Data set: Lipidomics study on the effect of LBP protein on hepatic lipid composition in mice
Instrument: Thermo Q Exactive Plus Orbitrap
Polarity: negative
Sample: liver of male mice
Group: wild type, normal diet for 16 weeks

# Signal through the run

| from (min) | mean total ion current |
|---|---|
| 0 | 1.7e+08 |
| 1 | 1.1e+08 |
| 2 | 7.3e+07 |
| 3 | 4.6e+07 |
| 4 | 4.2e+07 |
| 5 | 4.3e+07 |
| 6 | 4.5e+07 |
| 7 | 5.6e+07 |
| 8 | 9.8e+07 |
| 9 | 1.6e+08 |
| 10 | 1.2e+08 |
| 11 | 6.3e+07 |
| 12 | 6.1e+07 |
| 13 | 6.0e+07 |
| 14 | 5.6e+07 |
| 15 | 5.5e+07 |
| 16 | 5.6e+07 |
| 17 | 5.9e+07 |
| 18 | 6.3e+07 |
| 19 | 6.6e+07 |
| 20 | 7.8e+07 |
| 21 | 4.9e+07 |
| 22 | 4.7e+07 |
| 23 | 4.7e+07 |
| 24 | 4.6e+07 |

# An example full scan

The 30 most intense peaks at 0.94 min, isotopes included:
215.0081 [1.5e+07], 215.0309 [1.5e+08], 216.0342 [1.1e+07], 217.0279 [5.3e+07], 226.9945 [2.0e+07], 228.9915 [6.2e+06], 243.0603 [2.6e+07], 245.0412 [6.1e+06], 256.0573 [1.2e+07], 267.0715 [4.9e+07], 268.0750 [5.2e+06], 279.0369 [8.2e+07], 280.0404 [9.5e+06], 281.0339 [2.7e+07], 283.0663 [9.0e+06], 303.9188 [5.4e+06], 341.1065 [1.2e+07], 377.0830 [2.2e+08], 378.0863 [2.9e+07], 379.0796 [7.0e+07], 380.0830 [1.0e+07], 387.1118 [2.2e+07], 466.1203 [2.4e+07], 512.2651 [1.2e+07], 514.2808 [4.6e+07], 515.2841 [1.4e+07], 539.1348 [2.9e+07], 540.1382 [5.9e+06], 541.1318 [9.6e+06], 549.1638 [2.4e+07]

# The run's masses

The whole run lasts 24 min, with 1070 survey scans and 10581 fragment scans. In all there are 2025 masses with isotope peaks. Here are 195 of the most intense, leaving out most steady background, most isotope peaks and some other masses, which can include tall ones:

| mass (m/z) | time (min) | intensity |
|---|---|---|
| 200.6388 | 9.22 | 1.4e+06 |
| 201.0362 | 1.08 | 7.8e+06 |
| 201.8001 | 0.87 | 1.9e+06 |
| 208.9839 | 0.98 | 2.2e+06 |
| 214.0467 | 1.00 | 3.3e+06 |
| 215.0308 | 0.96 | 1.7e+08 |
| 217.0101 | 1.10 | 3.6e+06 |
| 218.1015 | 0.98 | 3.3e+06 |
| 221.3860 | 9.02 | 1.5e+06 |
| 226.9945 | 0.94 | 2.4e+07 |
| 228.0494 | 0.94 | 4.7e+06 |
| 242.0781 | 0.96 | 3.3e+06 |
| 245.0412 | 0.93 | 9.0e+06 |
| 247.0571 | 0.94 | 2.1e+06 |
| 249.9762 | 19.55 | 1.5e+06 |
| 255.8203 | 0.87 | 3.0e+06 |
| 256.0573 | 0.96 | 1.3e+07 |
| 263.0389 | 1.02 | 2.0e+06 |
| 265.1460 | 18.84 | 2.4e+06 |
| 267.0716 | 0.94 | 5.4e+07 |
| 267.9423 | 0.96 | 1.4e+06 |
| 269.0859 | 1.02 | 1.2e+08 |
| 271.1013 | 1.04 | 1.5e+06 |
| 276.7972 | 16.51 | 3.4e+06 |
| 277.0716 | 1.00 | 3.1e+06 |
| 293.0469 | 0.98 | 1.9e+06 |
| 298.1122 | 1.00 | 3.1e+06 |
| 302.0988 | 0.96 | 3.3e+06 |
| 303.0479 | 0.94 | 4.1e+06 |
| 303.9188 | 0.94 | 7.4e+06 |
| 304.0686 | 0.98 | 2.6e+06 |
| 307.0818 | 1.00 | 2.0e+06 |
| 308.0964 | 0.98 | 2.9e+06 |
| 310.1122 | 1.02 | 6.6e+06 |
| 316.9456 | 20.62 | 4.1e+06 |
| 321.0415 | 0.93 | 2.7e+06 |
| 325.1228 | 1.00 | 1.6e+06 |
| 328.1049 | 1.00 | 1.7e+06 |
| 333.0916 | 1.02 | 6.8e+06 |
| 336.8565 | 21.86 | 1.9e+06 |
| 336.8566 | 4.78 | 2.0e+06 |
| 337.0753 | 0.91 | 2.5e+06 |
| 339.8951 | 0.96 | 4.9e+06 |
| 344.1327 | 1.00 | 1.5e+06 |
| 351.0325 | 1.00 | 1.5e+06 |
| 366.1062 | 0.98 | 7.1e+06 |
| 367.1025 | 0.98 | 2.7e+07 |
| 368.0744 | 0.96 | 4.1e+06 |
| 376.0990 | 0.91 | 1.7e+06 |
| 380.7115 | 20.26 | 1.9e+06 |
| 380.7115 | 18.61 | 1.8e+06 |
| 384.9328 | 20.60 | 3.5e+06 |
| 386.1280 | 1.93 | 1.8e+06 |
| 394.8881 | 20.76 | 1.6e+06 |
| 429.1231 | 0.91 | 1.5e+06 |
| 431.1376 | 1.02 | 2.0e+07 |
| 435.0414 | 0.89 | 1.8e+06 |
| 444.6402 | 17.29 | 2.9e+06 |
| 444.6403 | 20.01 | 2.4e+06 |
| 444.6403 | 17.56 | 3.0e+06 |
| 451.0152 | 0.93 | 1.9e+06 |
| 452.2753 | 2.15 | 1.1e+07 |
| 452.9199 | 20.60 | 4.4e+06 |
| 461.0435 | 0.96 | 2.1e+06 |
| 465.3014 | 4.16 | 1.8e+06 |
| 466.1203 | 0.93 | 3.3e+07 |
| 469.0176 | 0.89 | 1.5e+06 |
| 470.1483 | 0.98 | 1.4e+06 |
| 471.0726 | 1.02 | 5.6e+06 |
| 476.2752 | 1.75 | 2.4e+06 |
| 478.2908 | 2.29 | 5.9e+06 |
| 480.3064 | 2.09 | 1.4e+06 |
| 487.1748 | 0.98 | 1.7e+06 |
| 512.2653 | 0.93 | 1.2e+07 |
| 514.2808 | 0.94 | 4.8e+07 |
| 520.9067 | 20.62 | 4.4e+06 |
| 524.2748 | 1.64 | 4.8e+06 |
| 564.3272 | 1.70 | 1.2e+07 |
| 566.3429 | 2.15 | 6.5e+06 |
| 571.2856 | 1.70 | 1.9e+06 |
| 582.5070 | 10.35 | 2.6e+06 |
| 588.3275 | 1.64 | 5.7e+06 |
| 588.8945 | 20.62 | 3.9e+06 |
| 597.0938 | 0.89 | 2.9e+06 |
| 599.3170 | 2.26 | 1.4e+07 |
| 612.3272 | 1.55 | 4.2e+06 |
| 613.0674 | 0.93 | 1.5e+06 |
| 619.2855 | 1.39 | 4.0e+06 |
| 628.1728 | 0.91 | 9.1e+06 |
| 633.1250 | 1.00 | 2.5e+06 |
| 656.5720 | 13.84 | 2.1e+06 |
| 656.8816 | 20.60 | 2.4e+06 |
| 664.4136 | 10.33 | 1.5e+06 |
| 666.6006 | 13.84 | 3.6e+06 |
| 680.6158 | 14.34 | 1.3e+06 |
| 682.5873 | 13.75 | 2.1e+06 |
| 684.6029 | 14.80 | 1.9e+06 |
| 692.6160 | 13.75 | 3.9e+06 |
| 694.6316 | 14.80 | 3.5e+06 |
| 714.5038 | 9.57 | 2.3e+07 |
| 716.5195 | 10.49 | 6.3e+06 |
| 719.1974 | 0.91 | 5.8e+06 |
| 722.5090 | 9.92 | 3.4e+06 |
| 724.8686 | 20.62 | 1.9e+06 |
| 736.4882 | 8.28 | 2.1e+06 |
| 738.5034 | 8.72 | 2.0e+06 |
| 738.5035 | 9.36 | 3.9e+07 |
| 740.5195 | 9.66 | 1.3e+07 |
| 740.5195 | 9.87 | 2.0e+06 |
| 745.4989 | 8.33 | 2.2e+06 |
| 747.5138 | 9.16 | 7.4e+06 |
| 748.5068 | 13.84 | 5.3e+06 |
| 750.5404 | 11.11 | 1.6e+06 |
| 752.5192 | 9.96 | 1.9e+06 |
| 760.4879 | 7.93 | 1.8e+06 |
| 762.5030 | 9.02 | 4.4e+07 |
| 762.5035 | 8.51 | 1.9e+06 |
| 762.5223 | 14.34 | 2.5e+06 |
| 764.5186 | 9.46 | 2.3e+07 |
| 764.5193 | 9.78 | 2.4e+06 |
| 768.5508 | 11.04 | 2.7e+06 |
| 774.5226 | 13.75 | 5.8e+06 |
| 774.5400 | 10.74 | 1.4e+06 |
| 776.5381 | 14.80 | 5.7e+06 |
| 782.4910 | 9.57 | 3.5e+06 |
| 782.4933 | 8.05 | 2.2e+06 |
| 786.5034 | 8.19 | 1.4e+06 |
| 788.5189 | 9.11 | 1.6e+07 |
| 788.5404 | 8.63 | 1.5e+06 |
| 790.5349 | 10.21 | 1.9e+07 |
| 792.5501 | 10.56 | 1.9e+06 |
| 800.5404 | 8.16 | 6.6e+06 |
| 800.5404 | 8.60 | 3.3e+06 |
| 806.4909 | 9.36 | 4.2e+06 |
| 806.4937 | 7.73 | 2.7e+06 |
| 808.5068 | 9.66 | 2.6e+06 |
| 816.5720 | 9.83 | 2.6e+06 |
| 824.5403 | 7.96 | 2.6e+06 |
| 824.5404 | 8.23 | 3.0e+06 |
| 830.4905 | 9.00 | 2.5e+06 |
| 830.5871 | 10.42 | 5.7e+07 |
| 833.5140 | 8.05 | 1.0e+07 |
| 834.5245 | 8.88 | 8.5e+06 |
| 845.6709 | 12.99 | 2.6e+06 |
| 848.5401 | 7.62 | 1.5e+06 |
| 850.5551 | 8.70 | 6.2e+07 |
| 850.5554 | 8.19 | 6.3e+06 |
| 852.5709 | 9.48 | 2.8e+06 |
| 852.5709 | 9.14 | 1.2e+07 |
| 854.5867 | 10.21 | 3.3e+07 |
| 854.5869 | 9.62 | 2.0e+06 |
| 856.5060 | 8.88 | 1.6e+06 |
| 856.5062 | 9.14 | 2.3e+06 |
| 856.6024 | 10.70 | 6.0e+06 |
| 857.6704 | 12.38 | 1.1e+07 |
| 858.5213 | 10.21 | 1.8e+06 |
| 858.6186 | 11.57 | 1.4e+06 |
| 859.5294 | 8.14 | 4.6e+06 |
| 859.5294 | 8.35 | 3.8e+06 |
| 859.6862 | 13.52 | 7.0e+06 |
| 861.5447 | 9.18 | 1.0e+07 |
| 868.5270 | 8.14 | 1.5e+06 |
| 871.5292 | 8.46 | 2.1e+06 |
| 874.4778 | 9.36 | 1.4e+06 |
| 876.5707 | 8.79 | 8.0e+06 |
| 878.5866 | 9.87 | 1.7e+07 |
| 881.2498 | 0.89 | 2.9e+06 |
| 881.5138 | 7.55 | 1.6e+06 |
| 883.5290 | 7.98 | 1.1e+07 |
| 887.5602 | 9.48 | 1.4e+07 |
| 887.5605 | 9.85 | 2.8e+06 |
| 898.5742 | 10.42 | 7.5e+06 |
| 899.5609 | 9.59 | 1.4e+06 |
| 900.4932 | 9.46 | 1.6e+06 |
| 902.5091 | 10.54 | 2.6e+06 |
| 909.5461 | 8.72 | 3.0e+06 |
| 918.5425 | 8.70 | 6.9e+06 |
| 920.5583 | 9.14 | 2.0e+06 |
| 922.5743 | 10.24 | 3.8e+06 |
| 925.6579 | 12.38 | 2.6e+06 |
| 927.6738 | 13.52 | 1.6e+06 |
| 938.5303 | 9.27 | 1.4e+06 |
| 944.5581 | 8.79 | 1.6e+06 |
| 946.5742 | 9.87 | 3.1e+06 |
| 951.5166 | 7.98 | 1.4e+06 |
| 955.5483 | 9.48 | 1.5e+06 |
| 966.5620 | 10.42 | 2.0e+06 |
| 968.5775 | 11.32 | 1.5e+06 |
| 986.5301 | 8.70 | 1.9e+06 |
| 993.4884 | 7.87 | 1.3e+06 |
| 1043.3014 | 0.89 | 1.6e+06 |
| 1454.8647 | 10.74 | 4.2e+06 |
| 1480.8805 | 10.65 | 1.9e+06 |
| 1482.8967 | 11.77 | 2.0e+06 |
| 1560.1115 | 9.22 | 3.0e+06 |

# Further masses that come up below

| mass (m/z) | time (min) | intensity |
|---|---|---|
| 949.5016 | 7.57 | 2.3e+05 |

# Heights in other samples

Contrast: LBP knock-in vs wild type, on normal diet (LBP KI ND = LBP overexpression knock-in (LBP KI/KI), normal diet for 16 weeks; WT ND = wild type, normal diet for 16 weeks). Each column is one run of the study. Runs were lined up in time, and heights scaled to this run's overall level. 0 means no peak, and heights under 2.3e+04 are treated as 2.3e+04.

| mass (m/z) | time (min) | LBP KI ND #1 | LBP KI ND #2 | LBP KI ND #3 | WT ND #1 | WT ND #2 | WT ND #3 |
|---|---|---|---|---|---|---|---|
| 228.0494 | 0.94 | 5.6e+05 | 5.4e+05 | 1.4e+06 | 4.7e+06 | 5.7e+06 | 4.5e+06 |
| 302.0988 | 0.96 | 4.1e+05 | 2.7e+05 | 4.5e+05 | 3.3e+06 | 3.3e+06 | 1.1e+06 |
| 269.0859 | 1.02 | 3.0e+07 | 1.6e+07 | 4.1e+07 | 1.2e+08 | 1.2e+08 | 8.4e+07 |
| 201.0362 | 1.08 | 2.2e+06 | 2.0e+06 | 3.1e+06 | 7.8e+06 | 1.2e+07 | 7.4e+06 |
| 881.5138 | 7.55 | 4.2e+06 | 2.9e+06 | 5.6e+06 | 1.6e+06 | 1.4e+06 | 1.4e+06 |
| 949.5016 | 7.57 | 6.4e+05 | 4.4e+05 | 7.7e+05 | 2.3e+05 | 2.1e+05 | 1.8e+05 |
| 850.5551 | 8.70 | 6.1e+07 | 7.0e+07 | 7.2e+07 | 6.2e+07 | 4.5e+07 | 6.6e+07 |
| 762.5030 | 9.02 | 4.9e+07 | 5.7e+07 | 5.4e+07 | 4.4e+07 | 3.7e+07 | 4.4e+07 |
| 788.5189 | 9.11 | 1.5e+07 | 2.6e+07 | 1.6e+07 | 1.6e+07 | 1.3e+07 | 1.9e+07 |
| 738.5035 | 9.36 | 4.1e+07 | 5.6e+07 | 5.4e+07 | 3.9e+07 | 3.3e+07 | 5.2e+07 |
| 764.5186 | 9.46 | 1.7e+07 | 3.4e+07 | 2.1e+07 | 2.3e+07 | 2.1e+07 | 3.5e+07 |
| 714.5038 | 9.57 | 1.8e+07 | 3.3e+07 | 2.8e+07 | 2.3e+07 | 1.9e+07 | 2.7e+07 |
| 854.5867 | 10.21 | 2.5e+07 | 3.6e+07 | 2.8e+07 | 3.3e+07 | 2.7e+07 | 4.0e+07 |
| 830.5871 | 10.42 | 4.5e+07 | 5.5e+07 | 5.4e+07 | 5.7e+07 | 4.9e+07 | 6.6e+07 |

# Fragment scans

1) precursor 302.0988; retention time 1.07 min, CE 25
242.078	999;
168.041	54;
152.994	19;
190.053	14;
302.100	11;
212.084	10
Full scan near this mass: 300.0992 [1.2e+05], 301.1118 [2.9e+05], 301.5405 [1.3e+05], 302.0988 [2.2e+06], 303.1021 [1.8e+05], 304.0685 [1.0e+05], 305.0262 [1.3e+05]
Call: [M+HCOO]- of C8H20NO6P, probably Glycero-3-phosphocholine, C[N+](C)(C)CCOP(=O)([O-])OCC(O)CO.
Candidates for C8H20NO6P [M+HCOO]-, with the chance of each:
  Glycero-3-phosphocholine, C[N+](C)(C)CCOP(=O)([O-])OCC(O)CO 74%
  other 26%
Assigned peaks:
  302.100 C9H21NO8P- (precursor)
  242.078 C7H17NO6P- (*[N+](C)(C)CCOP(=O)([O-])OCC(O)CO)
  168.041 C4H11NO4P-

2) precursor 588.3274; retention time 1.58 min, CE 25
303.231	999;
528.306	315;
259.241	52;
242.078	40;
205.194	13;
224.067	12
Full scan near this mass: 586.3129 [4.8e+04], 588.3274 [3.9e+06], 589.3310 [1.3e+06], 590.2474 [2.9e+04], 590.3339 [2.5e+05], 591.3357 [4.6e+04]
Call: Fragments are those of a lysophosphatidylcholine. Mass fits LPC 20:4, C28H50NO7P, as [M+HCOO]-.
Assigned peaks:
  528.306 C27H47NO7P- (C2H4O2 lost)
  303.231 C20H31O2-
  259.241 C19H31-
  242.078 C7H17NO6P-

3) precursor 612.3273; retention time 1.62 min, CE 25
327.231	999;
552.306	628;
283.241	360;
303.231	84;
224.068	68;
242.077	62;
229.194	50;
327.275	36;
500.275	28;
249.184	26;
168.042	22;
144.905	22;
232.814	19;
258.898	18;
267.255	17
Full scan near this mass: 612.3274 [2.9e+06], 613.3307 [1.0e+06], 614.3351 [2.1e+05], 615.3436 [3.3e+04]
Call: LPC 22:6, C30H50NO7P, [M+HCOO]-; lysophosphatidylcholine by its class-specific fragments. Double-bond position and branching are not determined.
Assigned peaks:
  552.306 C29H47NO7P- (C2H4O2 lost)
  327.231 C22H31O2-
  303.231 C20H31O2-
  283.241 C21H31-
  242.077 C7H17NO6P-
  229.194 C17H25-
  224.068 C7H15NO5P-

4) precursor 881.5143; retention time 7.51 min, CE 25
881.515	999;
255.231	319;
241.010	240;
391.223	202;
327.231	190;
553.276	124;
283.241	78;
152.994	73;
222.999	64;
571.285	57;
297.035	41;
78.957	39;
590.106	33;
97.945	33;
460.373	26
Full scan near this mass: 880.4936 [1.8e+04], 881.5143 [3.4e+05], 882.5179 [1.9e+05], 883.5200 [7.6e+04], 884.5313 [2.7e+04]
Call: Fragments are those of a phosphatidylinositol. Mass fits PI 16:0_22:6, C47H79O13P, as [M-H]-.
Assigned peaks:
  881.515 C47H78O13P- (precursor)
  553.276 C25H46O11P-
  391.223 C19H36O6P-
  327.231 C22H31O2-
  297.035 C9H14O9P-
  283.241 C21H31-
  255.231 C16H31O2-
  241.010 C6H10O8P-
  222.999 C6H8O7P-
  152.994 C3H6O5P-

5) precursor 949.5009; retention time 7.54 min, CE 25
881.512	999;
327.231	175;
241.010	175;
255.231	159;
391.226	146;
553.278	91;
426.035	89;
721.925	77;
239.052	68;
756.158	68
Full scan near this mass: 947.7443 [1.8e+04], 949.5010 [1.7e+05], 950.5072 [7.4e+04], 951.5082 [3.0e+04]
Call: Comes out with scan 4, and together they fit one molecule, C47H79O13P, as [M-H]- there and [M-H+HCOONa]- here. Tentatively the lipid PI 38:6 (C47H79O13P, [M-H+HCOONa]-). This ion alone may not settle the call.
Assigned peaks:
  391.226 C26H31O3-
  327.231 C22H31O2-
  255.231 C16H31O2-
  239.052 C9H12NaO6-

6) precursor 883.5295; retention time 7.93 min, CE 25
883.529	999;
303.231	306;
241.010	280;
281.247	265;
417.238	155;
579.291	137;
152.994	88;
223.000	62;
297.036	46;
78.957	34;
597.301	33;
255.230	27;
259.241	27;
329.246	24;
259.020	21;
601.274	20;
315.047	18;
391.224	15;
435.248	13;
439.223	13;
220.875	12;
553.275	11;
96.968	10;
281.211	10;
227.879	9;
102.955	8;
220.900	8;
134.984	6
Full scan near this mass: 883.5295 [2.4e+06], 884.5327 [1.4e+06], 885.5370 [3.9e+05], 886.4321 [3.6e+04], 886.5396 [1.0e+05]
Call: Level 3: PI 18:1_20:4 | C47H81O13P | [M-H]-.
Assigned peaks:
  883.529 C47H80O13P- (precursor)
  601.274 C29H46O11P-
  597.301 C27H50O12P-
  579.291 C27H48O11P-
  435.248 C21H40O7P-
  417.238 C21H38O6P-
  391.224 C26H31O3-
  329.246 C22H33O2-
  315.047 C9H16O10P-
  303.231 C20H31O2-
  297.036 C9H14O9P-
  281.247 C18H33O2-
  259.241 C19H31-
  259.020 C6H12O9P-
  255.230 C16H31O2-
  241.010 C6H10O8P-
  223.000 C6H8O7P-
  152.994 C3H6O5P-

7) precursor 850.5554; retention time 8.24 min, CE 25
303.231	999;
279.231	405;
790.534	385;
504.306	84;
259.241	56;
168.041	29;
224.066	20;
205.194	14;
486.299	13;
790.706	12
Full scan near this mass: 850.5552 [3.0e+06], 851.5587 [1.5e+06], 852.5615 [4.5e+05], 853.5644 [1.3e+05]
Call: phosphatidylcholine; PC 18:2_20:4; C46H80NO8P; [M+HCOO]-. Chain lengths come from the fragments; sn-positions and double-bond positions are open.
Assigned peaks:
  790.534 C45H77NO8P- (C2H4O2 lost)
  504.306 C25H47NO7P-
  303.231 C20H31O2-
  279.231 C18H31O2-
  259.241 C19H31-

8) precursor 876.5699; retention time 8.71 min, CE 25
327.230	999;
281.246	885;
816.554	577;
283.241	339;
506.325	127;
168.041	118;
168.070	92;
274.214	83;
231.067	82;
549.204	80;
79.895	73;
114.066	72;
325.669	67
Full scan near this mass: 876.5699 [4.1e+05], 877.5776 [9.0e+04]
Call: Lipid PC 40:7 (C48H82NO8P, [M+HCOO]-); chains and positions are not fixed.
Assigned peaks:
  506.325 C32H44NO4-
  327.230 C22H31O2-
  283.241 C21H31-
  281.246 C18H33O2-
  168.041 C4H11NO4P-

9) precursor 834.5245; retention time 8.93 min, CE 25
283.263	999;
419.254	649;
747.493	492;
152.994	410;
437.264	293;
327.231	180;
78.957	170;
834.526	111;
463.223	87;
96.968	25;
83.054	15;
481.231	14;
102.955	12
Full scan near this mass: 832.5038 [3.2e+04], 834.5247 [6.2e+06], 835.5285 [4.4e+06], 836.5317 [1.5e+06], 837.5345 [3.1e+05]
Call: phosphatidylserine; PS 18:0_22:6; C46H78NO10P; [M-H]-.
Assigned peaks:
  834.526 C46H77NO10P- (precursor)
  747.493 C43H72O8P- (C3H5NO2 lost)
  463.223 C25H36O6P-
  437.264 C21H42O7P-
  419.254 C21H40O6P-
  327.231 C22H31O2-
  283.263 C18H35O2-
  152.994 C3H6O5P-

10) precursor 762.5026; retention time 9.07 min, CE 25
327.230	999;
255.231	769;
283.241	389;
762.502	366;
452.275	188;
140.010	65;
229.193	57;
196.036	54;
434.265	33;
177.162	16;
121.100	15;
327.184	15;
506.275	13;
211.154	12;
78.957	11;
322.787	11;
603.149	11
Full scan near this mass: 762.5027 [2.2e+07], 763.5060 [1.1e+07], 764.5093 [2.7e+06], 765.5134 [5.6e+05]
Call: Level 3: PE 16:0_22:6 | C43H74NO8P | [M-H]-.
Assigned peaks:
  762.502 C43H73NO8P- (precursor)
  452.275 C21H43NO7P-
  327.230 C22H31O2-
  283.241 C21H31-
  255.231 C16H31O2-
  196.036 C5H11NO5P-

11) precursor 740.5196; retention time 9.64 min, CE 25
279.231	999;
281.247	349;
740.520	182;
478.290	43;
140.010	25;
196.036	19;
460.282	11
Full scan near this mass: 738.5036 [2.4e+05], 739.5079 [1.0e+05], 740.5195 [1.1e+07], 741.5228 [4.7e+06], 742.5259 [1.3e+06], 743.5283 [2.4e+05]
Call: Lipid: PE 18:1_18:2 (C41H76NO8P, [M-H]-). Double-bond positions are not determined.
Assigned peaks:
  740.520 C41H75NO8P- (precursor)
  478.290 C23H45NO7P-
  281.247 C18H33O2-
  279.231 C18H31O2-

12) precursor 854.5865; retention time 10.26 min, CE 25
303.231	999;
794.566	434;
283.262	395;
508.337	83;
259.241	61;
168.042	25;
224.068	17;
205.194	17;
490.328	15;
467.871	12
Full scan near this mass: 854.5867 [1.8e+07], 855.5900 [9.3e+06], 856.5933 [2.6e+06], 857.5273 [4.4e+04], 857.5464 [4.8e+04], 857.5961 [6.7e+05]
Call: The fragments point to phosphatidylcholine: PC 18:0_20:4, C46H84NO8P, [M+HCOO]-. Double-bond positions are not determined.
Assigned peaks:
  794.566 C45H81NO8P- (C2H4O2 lost)
  508.337 C25H51NO7P-
  303.231 C20H31O2-
  283.262 C18H35O2-
  259.241 C19H31-

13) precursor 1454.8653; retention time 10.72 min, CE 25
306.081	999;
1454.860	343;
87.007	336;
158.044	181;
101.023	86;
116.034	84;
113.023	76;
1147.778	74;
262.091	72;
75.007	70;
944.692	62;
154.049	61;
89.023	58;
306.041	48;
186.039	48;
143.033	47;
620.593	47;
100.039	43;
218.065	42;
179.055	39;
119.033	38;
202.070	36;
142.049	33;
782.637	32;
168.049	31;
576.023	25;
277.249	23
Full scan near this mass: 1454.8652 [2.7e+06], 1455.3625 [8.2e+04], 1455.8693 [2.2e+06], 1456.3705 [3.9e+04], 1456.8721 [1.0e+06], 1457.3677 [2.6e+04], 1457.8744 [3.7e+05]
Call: Tentatively CCCCCCCCCCCCCC=CC(O)C(COC1OC(CO)C(OC2OC(CO)C(OC3OC(CO)C(O)C(O)C3NC(C)=O)C(OC3(C(=O)O)CC(O)C(NC(=O)CO)C(C(O)C(O)CO)O3)C2O)C(O)C1O)NC(=O)CCCCCCCCCCCCCCCCCCCCC or a related isomer (C71H129N3O27, [M-H]-).
Candidates for C71H129N3O27 [M-H]-, with the chance of each:
  CCCCCCCCCCCCCC=CC(O)C(COC1OC(CO)C(OC2OC(CO)C(OC3OC(CO)C(O)C(O)C3NC(C)=O)C(OC3(C(=O)O)CC(O)C(NC(=O)CO)C(C(O)C(O)CO)O3)C2O)C(O)C1O)NC(=O)CCCCCCCCCCCCCCCCCCCCC 16%
  other 84%
Assigned peaks:
  1454.860 C71H128N3O27- (precursor)
  944.692 C47H98N3O15-
  306.081 C11H16NO9-
  262.091 C10H16NO7-
  218.065 C8H12NO6-
  186.039 C7H8NO5-
  158.044 C6H8NO4-
  154.049 C7H8NO3-
  143.033 C6H7O4-
  116.034 C4H6NO3-
  113.023 C5H5O3-
  100.039 C4H6NO2-

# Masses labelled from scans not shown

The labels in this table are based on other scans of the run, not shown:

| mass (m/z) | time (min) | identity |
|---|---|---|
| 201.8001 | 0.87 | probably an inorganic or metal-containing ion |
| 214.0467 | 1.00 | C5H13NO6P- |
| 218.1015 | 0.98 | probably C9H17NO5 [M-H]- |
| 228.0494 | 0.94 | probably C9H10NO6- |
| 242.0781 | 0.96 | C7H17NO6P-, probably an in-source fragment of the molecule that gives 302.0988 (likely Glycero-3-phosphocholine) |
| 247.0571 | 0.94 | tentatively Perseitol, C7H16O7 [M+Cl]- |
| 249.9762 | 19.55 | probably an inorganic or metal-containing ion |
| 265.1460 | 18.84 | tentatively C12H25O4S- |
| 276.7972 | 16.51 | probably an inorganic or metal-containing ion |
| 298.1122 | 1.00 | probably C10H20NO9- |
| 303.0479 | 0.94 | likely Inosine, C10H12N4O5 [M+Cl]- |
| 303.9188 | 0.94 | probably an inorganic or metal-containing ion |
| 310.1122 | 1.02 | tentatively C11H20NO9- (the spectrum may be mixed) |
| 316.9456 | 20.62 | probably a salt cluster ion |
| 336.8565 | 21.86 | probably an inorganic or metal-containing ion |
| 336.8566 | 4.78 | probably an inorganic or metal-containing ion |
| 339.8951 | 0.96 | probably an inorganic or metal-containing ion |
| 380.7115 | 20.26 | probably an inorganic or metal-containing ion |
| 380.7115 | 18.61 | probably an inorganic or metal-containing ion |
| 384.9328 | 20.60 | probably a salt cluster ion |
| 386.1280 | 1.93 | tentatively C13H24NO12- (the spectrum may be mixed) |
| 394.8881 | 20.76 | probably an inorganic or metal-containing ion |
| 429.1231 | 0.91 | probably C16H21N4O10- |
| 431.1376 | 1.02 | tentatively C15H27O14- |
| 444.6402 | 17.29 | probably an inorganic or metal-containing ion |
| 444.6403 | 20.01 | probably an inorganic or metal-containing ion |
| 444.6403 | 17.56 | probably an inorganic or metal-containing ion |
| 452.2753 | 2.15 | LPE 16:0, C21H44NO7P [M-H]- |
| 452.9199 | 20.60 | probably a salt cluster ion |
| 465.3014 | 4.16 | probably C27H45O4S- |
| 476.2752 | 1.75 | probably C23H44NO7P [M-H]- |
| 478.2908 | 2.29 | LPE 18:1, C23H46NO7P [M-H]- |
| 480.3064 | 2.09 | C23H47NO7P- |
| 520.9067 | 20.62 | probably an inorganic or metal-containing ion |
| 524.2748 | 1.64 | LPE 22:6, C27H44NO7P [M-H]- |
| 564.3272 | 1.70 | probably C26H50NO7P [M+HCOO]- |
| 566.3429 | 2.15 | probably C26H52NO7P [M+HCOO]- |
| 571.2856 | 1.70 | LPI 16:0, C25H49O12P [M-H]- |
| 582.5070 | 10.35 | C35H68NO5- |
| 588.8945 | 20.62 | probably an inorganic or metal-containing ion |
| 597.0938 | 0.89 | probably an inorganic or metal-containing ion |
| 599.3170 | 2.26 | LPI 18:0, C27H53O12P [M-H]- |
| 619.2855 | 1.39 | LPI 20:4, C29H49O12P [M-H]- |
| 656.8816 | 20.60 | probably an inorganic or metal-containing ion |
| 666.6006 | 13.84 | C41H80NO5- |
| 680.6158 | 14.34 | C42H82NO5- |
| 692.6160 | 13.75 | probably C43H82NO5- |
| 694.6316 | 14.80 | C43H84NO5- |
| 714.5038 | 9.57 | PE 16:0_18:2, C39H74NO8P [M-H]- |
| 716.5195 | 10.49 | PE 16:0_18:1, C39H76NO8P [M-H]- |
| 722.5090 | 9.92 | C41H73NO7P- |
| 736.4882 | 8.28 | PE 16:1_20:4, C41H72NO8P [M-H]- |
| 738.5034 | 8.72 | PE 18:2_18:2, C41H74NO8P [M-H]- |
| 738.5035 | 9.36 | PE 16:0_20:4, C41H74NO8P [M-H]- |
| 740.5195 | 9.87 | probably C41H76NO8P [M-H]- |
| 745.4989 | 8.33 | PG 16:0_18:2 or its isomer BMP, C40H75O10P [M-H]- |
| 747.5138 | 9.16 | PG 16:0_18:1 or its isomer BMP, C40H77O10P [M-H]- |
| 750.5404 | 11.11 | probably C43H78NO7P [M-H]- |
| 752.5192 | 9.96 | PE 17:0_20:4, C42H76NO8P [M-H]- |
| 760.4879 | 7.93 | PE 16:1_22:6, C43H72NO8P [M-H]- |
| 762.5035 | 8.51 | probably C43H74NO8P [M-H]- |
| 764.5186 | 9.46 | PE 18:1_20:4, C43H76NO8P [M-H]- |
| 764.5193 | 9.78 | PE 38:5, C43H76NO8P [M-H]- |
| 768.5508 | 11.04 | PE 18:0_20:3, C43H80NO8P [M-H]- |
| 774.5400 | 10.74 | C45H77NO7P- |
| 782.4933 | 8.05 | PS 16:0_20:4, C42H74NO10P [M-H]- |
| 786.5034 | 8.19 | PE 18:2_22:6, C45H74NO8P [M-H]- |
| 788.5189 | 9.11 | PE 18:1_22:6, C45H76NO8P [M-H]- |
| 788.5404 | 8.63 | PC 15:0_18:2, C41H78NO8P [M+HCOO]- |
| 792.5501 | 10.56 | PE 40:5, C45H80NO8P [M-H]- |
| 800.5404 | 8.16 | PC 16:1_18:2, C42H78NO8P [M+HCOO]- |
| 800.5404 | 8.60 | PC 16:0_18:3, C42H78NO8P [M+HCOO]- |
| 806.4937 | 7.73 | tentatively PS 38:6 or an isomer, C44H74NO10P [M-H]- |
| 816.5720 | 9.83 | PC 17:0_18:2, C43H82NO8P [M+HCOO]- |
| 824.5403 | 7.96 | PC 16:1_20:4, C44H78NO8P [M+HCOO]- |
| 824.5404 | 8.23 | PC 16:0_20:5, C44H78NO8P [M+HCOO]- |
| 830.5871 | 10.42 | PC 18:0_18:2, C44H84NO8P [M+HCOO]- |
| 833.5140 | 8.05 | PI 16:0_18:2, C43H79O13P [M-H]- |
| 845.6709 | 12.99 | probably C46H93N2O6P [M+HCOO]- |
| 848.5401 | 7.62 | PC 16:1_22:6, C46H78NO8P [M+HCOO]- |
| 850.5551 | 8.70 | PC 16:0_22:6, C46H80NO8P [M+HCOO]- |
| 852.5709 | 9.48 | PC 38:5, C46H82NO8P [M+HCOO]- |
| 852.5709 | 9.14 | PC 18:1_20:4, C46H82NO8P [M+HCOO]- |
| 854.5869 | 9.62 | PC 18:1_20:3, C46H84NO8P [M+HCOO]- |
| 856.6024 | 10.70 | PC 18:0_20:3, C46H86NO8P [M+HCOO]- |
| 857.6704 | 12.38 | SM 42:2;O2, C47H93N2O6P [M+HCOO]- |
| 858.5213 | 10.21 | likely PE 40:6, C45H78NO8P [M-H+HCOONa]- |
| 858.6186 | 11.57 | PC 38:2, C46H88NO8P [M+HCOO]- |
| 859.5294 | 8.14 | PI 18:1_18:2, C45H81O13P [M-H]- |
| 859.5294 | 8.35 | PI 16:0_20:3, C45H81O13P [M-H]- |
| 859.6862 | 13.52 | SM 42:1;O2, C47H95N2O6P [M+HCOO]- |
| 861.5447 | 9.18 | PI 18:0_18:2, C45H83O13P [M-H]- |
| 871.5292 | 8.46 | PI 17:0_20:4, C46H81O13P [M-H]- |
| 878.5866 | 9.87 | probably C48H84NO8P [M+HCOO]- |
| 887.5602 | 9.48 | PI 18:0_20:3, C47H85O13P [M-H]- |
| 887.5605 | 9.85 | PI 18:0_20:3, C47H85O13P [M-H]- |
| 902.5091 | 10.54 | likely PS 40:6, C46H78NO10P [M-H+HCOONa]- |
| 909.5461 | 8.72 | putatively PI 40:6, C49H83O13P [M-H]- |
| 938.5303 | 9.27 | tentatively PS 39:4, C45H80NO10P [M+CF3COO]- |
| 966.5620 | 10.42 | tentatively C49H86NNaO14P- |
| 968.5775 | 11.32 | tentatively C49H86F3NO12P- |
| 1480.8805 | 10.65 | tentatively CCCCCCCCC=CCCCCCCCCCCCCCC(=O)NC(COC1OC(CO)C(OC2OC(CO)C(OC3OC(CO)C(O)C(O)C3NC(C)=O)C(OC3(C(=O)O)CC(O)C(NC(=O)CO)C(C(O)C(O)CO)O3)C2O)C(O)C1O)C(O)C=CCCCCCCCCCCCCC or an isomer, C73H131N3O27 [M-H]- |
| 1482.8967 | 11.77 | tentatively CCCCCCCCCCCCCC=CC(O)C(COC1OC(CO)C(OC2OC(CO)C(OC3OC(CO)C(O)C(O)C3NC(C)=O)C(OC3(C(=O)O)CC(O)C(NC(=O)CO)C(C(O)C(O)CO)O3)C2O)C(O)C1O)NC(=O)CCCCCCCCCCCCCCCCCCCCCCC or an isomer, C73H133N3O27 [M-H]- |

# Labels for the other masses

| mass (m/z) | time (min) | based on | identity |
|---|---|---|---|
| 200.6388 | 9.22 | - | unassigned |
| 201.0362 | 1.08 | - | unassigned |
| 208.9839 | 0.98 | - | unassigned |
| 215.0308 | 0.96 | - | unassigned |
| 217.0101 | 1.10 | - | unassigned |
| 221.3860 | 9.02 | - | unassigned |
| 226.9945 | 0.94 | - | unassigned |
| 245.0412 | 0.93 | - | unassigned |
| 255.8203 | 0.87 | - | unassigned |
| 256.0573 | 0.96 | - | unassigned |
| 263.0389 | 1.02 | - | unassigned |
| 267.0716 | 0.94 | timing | probably [M-H]- of the molecule that gives 303.0479 (likely Inosine) |
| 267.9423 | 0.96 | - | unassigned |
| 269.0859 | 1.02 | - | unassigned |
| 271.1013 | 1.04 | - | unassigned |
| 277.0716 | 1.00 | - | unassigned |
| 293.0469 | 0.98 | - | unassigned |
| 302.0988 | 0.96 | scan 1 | likely Glycero-3-phosphocholine, C8H20NO6P [M+HCOO]- |
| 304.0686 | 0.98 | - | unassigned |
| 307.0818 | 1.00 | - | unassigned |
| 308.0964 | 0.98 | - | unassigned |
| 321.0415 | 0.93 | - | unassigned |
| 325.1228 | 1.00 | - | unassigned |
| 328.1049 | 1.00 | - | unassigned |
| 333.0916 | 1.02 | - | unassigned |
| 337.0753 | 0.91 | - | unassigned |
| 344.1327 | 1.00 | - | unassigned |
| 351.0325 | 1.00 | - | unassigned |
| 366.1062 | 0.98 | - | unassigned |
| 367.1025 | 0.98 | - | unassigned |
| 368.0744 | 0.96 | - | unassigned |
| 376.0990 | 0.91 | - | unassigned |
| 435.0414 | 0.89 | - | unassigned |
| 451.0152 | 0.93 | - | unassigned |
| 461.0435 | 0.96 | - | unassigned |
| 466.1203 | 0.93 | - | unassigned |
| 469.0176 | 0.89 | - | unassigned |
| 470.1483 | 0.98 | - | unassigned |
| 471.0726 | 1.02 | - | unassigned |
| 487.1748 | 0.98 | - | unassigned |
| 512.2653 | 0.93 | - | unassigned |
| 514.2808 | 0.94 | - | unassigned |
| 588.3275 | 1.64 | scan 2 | LPC 20:4, C28H50NO7P [M+HCOO]- |
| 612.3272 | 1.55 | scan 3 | LPC 22:6, C30H50NO7P [M+HCOO]- |
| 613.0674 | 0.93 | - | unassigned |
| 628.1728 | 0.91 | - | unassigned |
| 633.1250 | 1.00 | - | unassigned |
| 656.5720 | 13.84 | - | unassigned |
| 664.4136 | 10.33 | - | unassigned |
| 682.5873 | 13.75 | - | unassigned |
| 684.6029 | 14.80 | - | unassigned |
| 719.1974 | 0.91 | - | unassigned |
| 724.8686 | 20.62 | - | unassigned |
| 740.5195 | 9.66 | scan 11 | PE 18:1_18:2, C41H76NO8P [M-H]- |
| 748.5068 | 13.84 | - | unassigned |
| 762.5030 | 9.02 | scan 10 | PE 16:0_22:6, C43H74NO8P [M-H]- |
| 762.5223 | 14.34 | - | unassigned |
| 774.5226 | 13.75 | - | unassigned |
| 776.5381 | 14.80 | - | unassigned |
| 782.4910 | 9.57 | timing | probably [M-H+HCOONa]- of the molecule that gives 714.5038 (PE 16:0_18:2) |
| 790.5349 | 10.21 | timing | probably [M-H]- of the molecule that gives 858.5213 (likely PE 40:6) |
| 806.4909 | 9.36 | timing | probably [M-H+HCOONa]- of the molecule that gives 738.5035 (PE 16:0_20:4) |
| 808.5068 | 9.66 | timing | probably [M-H+HCOONa]- of the molecule that gives 740.5195 (PE 18:1_18:2) |
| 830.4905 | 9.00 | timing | probably [M-H+HCOONa]- of the molecule that gives 762.5030 (PE 16:0_22:6) |
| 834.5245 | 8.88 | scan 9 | PS 18:0_22:6, C46H78NO10P [M-H]- |
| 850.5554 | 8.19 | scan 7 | PC 18:2_20:4, C46H80NO8P [M+HCOO]- |
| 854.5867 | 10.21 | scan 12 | PC 18:0_20:4, C46H84NO8P [M+HCOO]- |
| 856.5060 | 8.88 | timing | probably [M+Na-2H]- of the molecule that gives 834.5245 (PS 18:0_22:6) |
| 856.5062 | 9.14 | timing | probably [M-H+HCOONa]- of the molecule that gives 788.5189 (PE 18:1_22:6) |
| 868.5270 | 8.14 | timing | probably [M+HCOO+HCOONa]- of the molecule that gives 800.5404 (PC 16:1_18:2) |
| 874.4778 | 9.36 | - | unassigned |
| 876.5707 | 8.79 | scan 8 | PC 40:7, C48H82NO8P [M+HCOO]- |
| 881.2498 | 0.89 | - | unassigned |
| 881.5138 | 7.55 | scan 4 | PI 16:0_22:6, C47H79O13P [M-H]- |
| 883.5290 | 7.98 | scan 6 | PI 18:1_20:4, C47H81O13P [M-H]- |
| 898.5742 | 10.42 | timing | probably [M+HCOO+HCOONa]- of the molecule that gives 830.5871 (PC 18:0_18:2) |
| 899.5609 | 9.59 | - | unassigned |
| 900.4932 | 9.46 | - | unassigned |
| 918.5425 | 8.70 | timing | probably [M+HCOO+HCOONa]- of the molecule that gives 850.5551 (PC 16:0_22:6) |
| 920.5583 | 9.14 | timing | probably [M+HCOO+HCOONa]- of the molecule that gives 852.5709 (PC 18:1_20:4) |
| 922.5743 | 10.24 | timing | probably [M+HCOO+HCOONa]- of the molecule that gives 854.5867 (PC 18:0_20:4) |
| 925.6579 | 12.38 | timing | probably [M+HCOO+HCOONa]- of the molecule that gives 857.6704 (SM 42:2;O2) |
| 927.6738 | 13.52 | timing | probably [M+HCOO+HCOONa]- of the molecule that gives 859.6862 (SM 42:1;O2) |
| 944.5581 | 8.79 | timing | probably [M+HCOO+HCOONa]- of the molecule that gives 876.5707 (PC 40:7) |
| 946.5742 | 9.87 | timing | probably [M+HCOO+HCOONa]- of the molecule that gives 878.5866 (C48H84NO8P) |
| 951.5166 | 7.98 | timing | probably [M-H+HCOONa]- of the molecule that gives 883.5290 (PI 18:1_20:4) |
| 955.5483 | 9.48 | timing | probably [M-H+HCOONa]- of the molecule that gives 887.5602 (PI 18:0_20:3) |
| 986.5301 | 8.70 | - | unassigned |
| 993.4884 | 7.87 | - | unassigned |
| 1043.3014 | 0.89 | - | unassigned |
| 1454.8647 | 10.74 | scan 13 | tentatively CCCCCCCCCCCCCC=CC(O)C(COC1OC(CO)C(OC2OC(CO)C(OC3OC(CO)C(O)C(O)C3NC(C)=O)C(OC3(C(=O)O)CC(O)C(NC(=O)CO)C(C(O)C(O)CO)O3)C2O)C(O)C1O)NC(=O)CCCCCCCCCCCCCCCCCCCCC or an isomer, C71H129N3O27 [M-H]- |
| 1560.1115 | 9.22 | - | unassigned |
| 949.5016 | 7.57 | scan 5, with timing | probably [M-H+HCOONa]- of the molecule that gives 881.5138 (PI 16:0_22:6) |

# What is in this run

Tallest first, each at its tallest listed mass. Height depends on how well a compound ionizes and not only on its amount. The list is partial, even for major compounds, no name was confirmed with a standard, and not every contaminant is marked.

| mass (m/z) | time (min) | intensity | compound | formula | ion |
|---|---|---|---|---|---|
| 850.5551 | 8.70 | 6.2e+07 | PC 16:0_22:6 | C46H80NO8P | [M+HCOO]- |
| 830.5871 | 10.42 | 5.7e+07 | PC 18:0_18:2 | C44H84NO8P | [M+HCOO]- |
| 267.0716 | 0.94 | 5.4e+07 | likely Inosine | C10H12N4O5 | probably [M-H]- |
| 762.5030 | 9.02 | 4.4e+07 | PE 16:0_22:6 | C43H74NO8P | [M-H]- |
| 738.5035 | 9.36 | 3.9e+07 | PE 16:0_20:4 | C41H74NO8P | [M-H]- |
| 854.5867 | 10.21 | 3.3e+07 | PC 18:0_20:4 | C46H84NO8P | [M+HCOO]- |
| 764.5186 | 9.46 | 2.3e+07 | PE 18:1_20:4 | C43H76NO8P | [M-H]- |
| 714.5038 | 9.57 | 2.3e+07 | PE 16:0_18:2 | C39H74NO8P | [M-H]- |
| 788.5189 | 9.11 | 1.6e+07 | PE 18:1_22:6 | C45H76NO8P | [M-H]- |
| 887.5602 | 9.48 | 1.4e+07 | PI 18:0_20:3 | C47H85O13P | [M-H]- |
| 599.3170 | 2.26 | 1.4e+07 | LPI 18:0 | C27H53O12P | [M-H]- |
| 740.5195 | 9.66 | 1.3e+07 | PE 18:1_18:2 | C41H76NO8P | [M-H]- |
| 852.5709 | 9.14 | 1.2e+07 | PC 18:1_20:4 | C46H82NO8P | [M+HCOO]- |
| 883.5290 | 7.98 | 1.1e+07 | PI 18:1_20:4 | C47H81O13P | [M-H]- |
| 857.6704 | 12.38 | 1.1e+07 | SM 42:2;O2 | C47H93N2O6P | [M+HCOO]- |
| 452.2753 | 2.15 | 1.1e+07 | LPE 16:0 | C21H44NO7P | [M-H]- |
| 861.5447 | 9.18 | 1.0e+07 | PI 18:0_18:2 | C45H83O13P | [M-H]- |
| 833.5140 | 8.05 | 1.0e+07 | PI 16:0_18:2 | C43H79O13P | [M-H]- |
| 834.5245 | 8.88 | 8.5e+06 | PS 18:0_22:6 | C46H78NO10P | [M-H]- |
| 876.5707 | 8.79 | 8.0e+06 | PC 40:7 | C48H82NO8P | [M+HCOO]- |
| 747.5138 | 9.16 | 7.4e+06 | PG 16:0_18:1 or its isomer BMP | C40H77O10P | [M-H]- |
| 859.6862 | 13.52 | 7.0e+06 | SM 42:1;O2 | C47H95N2O6P | [M+HCOO]- |
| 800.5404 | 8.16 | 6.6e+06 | PC 16:1_18:2 | C42H78NO8P | [M+HCOO]- |
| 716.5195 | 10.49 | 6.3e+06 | PE 16:0_18:1 | C39H76NO8P | [M-H]- |
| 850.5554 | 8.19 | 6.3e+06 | PC 18:2_20:4 | C46H80NO8P | [M+HCOO]- |
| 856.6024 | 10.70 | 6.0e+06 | PC 18:0_20:3 | C46H86NO8P | [M+HCOO]- |
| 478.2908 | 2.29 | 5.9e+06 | LPE 18:1 | C23H46NO7P | [M-H]- |
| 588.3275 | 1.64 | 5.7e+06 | LPC 20:4 | C28H50NO7P | [M+HCOO]- |
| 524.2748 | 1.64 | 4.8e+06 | LPE 22:6 | C27H44NO7P | [M-H]- |
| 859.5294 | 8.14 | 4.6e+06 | PI 18:1_18:2 | C45H81O13P | [M-H]- |
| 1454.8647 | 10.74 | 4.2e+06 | tentatively CCCCCCCCCCCCCC=CC(O)C(COC1OC(CO)C(OC2OC(CO)C(OC3OC(CO)C(O)C(O)C3NC(C)=O)C(OC3(C(=O)O)CC(O)C(NC(=O)CO)C(C(O)C(O)CO)O3)C2O)C(O)C1O)NC(=O)CCCCCCCCCCCCCCCCCCCCC or an isomer | C71H129N3O27 | [M-H]- |
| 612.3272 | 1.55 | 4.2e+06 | LPC 22:6 | C30H50NO7P | [M+HCOO]- |
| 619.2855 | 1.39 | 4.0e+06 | LPI 20:4 | C29H49O12P | [M-H]- |
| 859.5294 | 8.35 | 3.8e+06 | PI 16:0_20:3 | C45H81O13P | [M-H]- |
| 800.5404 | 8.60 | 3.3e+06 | PC 16:0_18:3 | C42H78NO8P | [M+HCOO]- |
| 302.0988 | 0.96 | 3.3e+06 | likely Glycero-3-phosphocholine | C8H20NO6P | [M+HCOO]- |
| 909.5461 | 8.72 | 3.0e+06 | putatively PI 40:6 | C49H83O13P | [M-H]- |
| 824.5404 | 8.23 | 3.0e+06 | PC 16:0_20:5 | C44H78NO8P | [M+HCOO]- |
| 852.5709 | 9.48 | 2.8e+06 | PC 38:5 | C46H82NO8P | [M+HCOO]- |
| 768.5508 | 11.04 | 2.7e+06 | PE 18:0_20:3 | C43H80NO8P | [M-H]- |
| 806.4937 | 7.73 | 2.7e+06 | tentatively PS 38:6 or an isomer | C44H74NO10P | [M-H]- |
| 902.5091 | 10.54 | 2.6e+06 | likely PS 40:6 | C46H78NO10P | [M-H+HCOONa]- |
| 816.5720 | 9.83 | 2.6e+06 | PC 17:0_18:2 | C43H82NO8P | [M+HCOO]- |

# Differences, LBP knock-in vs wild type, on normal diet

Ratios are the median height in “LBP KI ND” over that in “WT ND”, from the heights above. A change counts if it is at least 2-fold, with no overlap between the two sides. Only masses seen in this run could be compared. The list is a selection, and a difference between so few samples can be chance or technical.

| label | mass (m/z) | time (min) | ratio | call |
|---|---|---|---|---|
| probably [M-H+HCOONa]- of the molecule that gives 881.5138 (PI 16:0_22:6) | 949.5016 | 7.57 | 3 | up in LBP KI ND |
| PI 16:0_22:6, C47H79O13P [M-H]- | 881.5138 | 7.55 | 3 | up in LBP KI ND |
| PE 16:0_20:4, C41H74NO8P [M-H]- | 738.5035 | 9.36 | 1.4 | no clear difference |
| PE 16:0_22:6, C43H74NO8P [M-H]- | 762.5030 | 9.02 | 1.2 | no clear difference |
| PE 16:0_18:2, C39H74NO8P [M-H]- | 714.5038 | 9.57 | 1.2 | no clear difference |
| PC 16:0_22:6, C46H80NO8P [M+HCOO]- | 850.5551 | 8.70 | 1.1 | no clear difference |
| PE 18:1_22:6, C45H76NO8P [M-H]- | 788.5189 | 9.11 | 1 | no clear difference |
| PC 18:0_18:2, C44H84NO8P [M+HCOO]- | 830.5871 | 10.42 | 0.95 | no clear difference |
| PE 18:1_20:4, C43H76NO8P [M-H]- | 764.5186 | 9.46 | 0.91 | no clear difference |
| PC 18:0_20:4, C46H84NO8P [M+HCOO]- | 854.5867 | 10.21 | 0.85 | no clear difference |
| unassigned | 201.0362 | 1.08 | 0.28 | down in LBP KI ND |
| unassigned | 269.0859 | 1.02 | 0.25 | down in LBP KI ND |
| likely Glycero-3-phosphocholine, C8H20NO6P [M+HCOO]- | 302.0988 | 0.96 | 0.12 | down in LBP KI ND |
| probably C9H10NO6- | 228.0494 | 0.94 | 0.12 | down in LBP KI ND |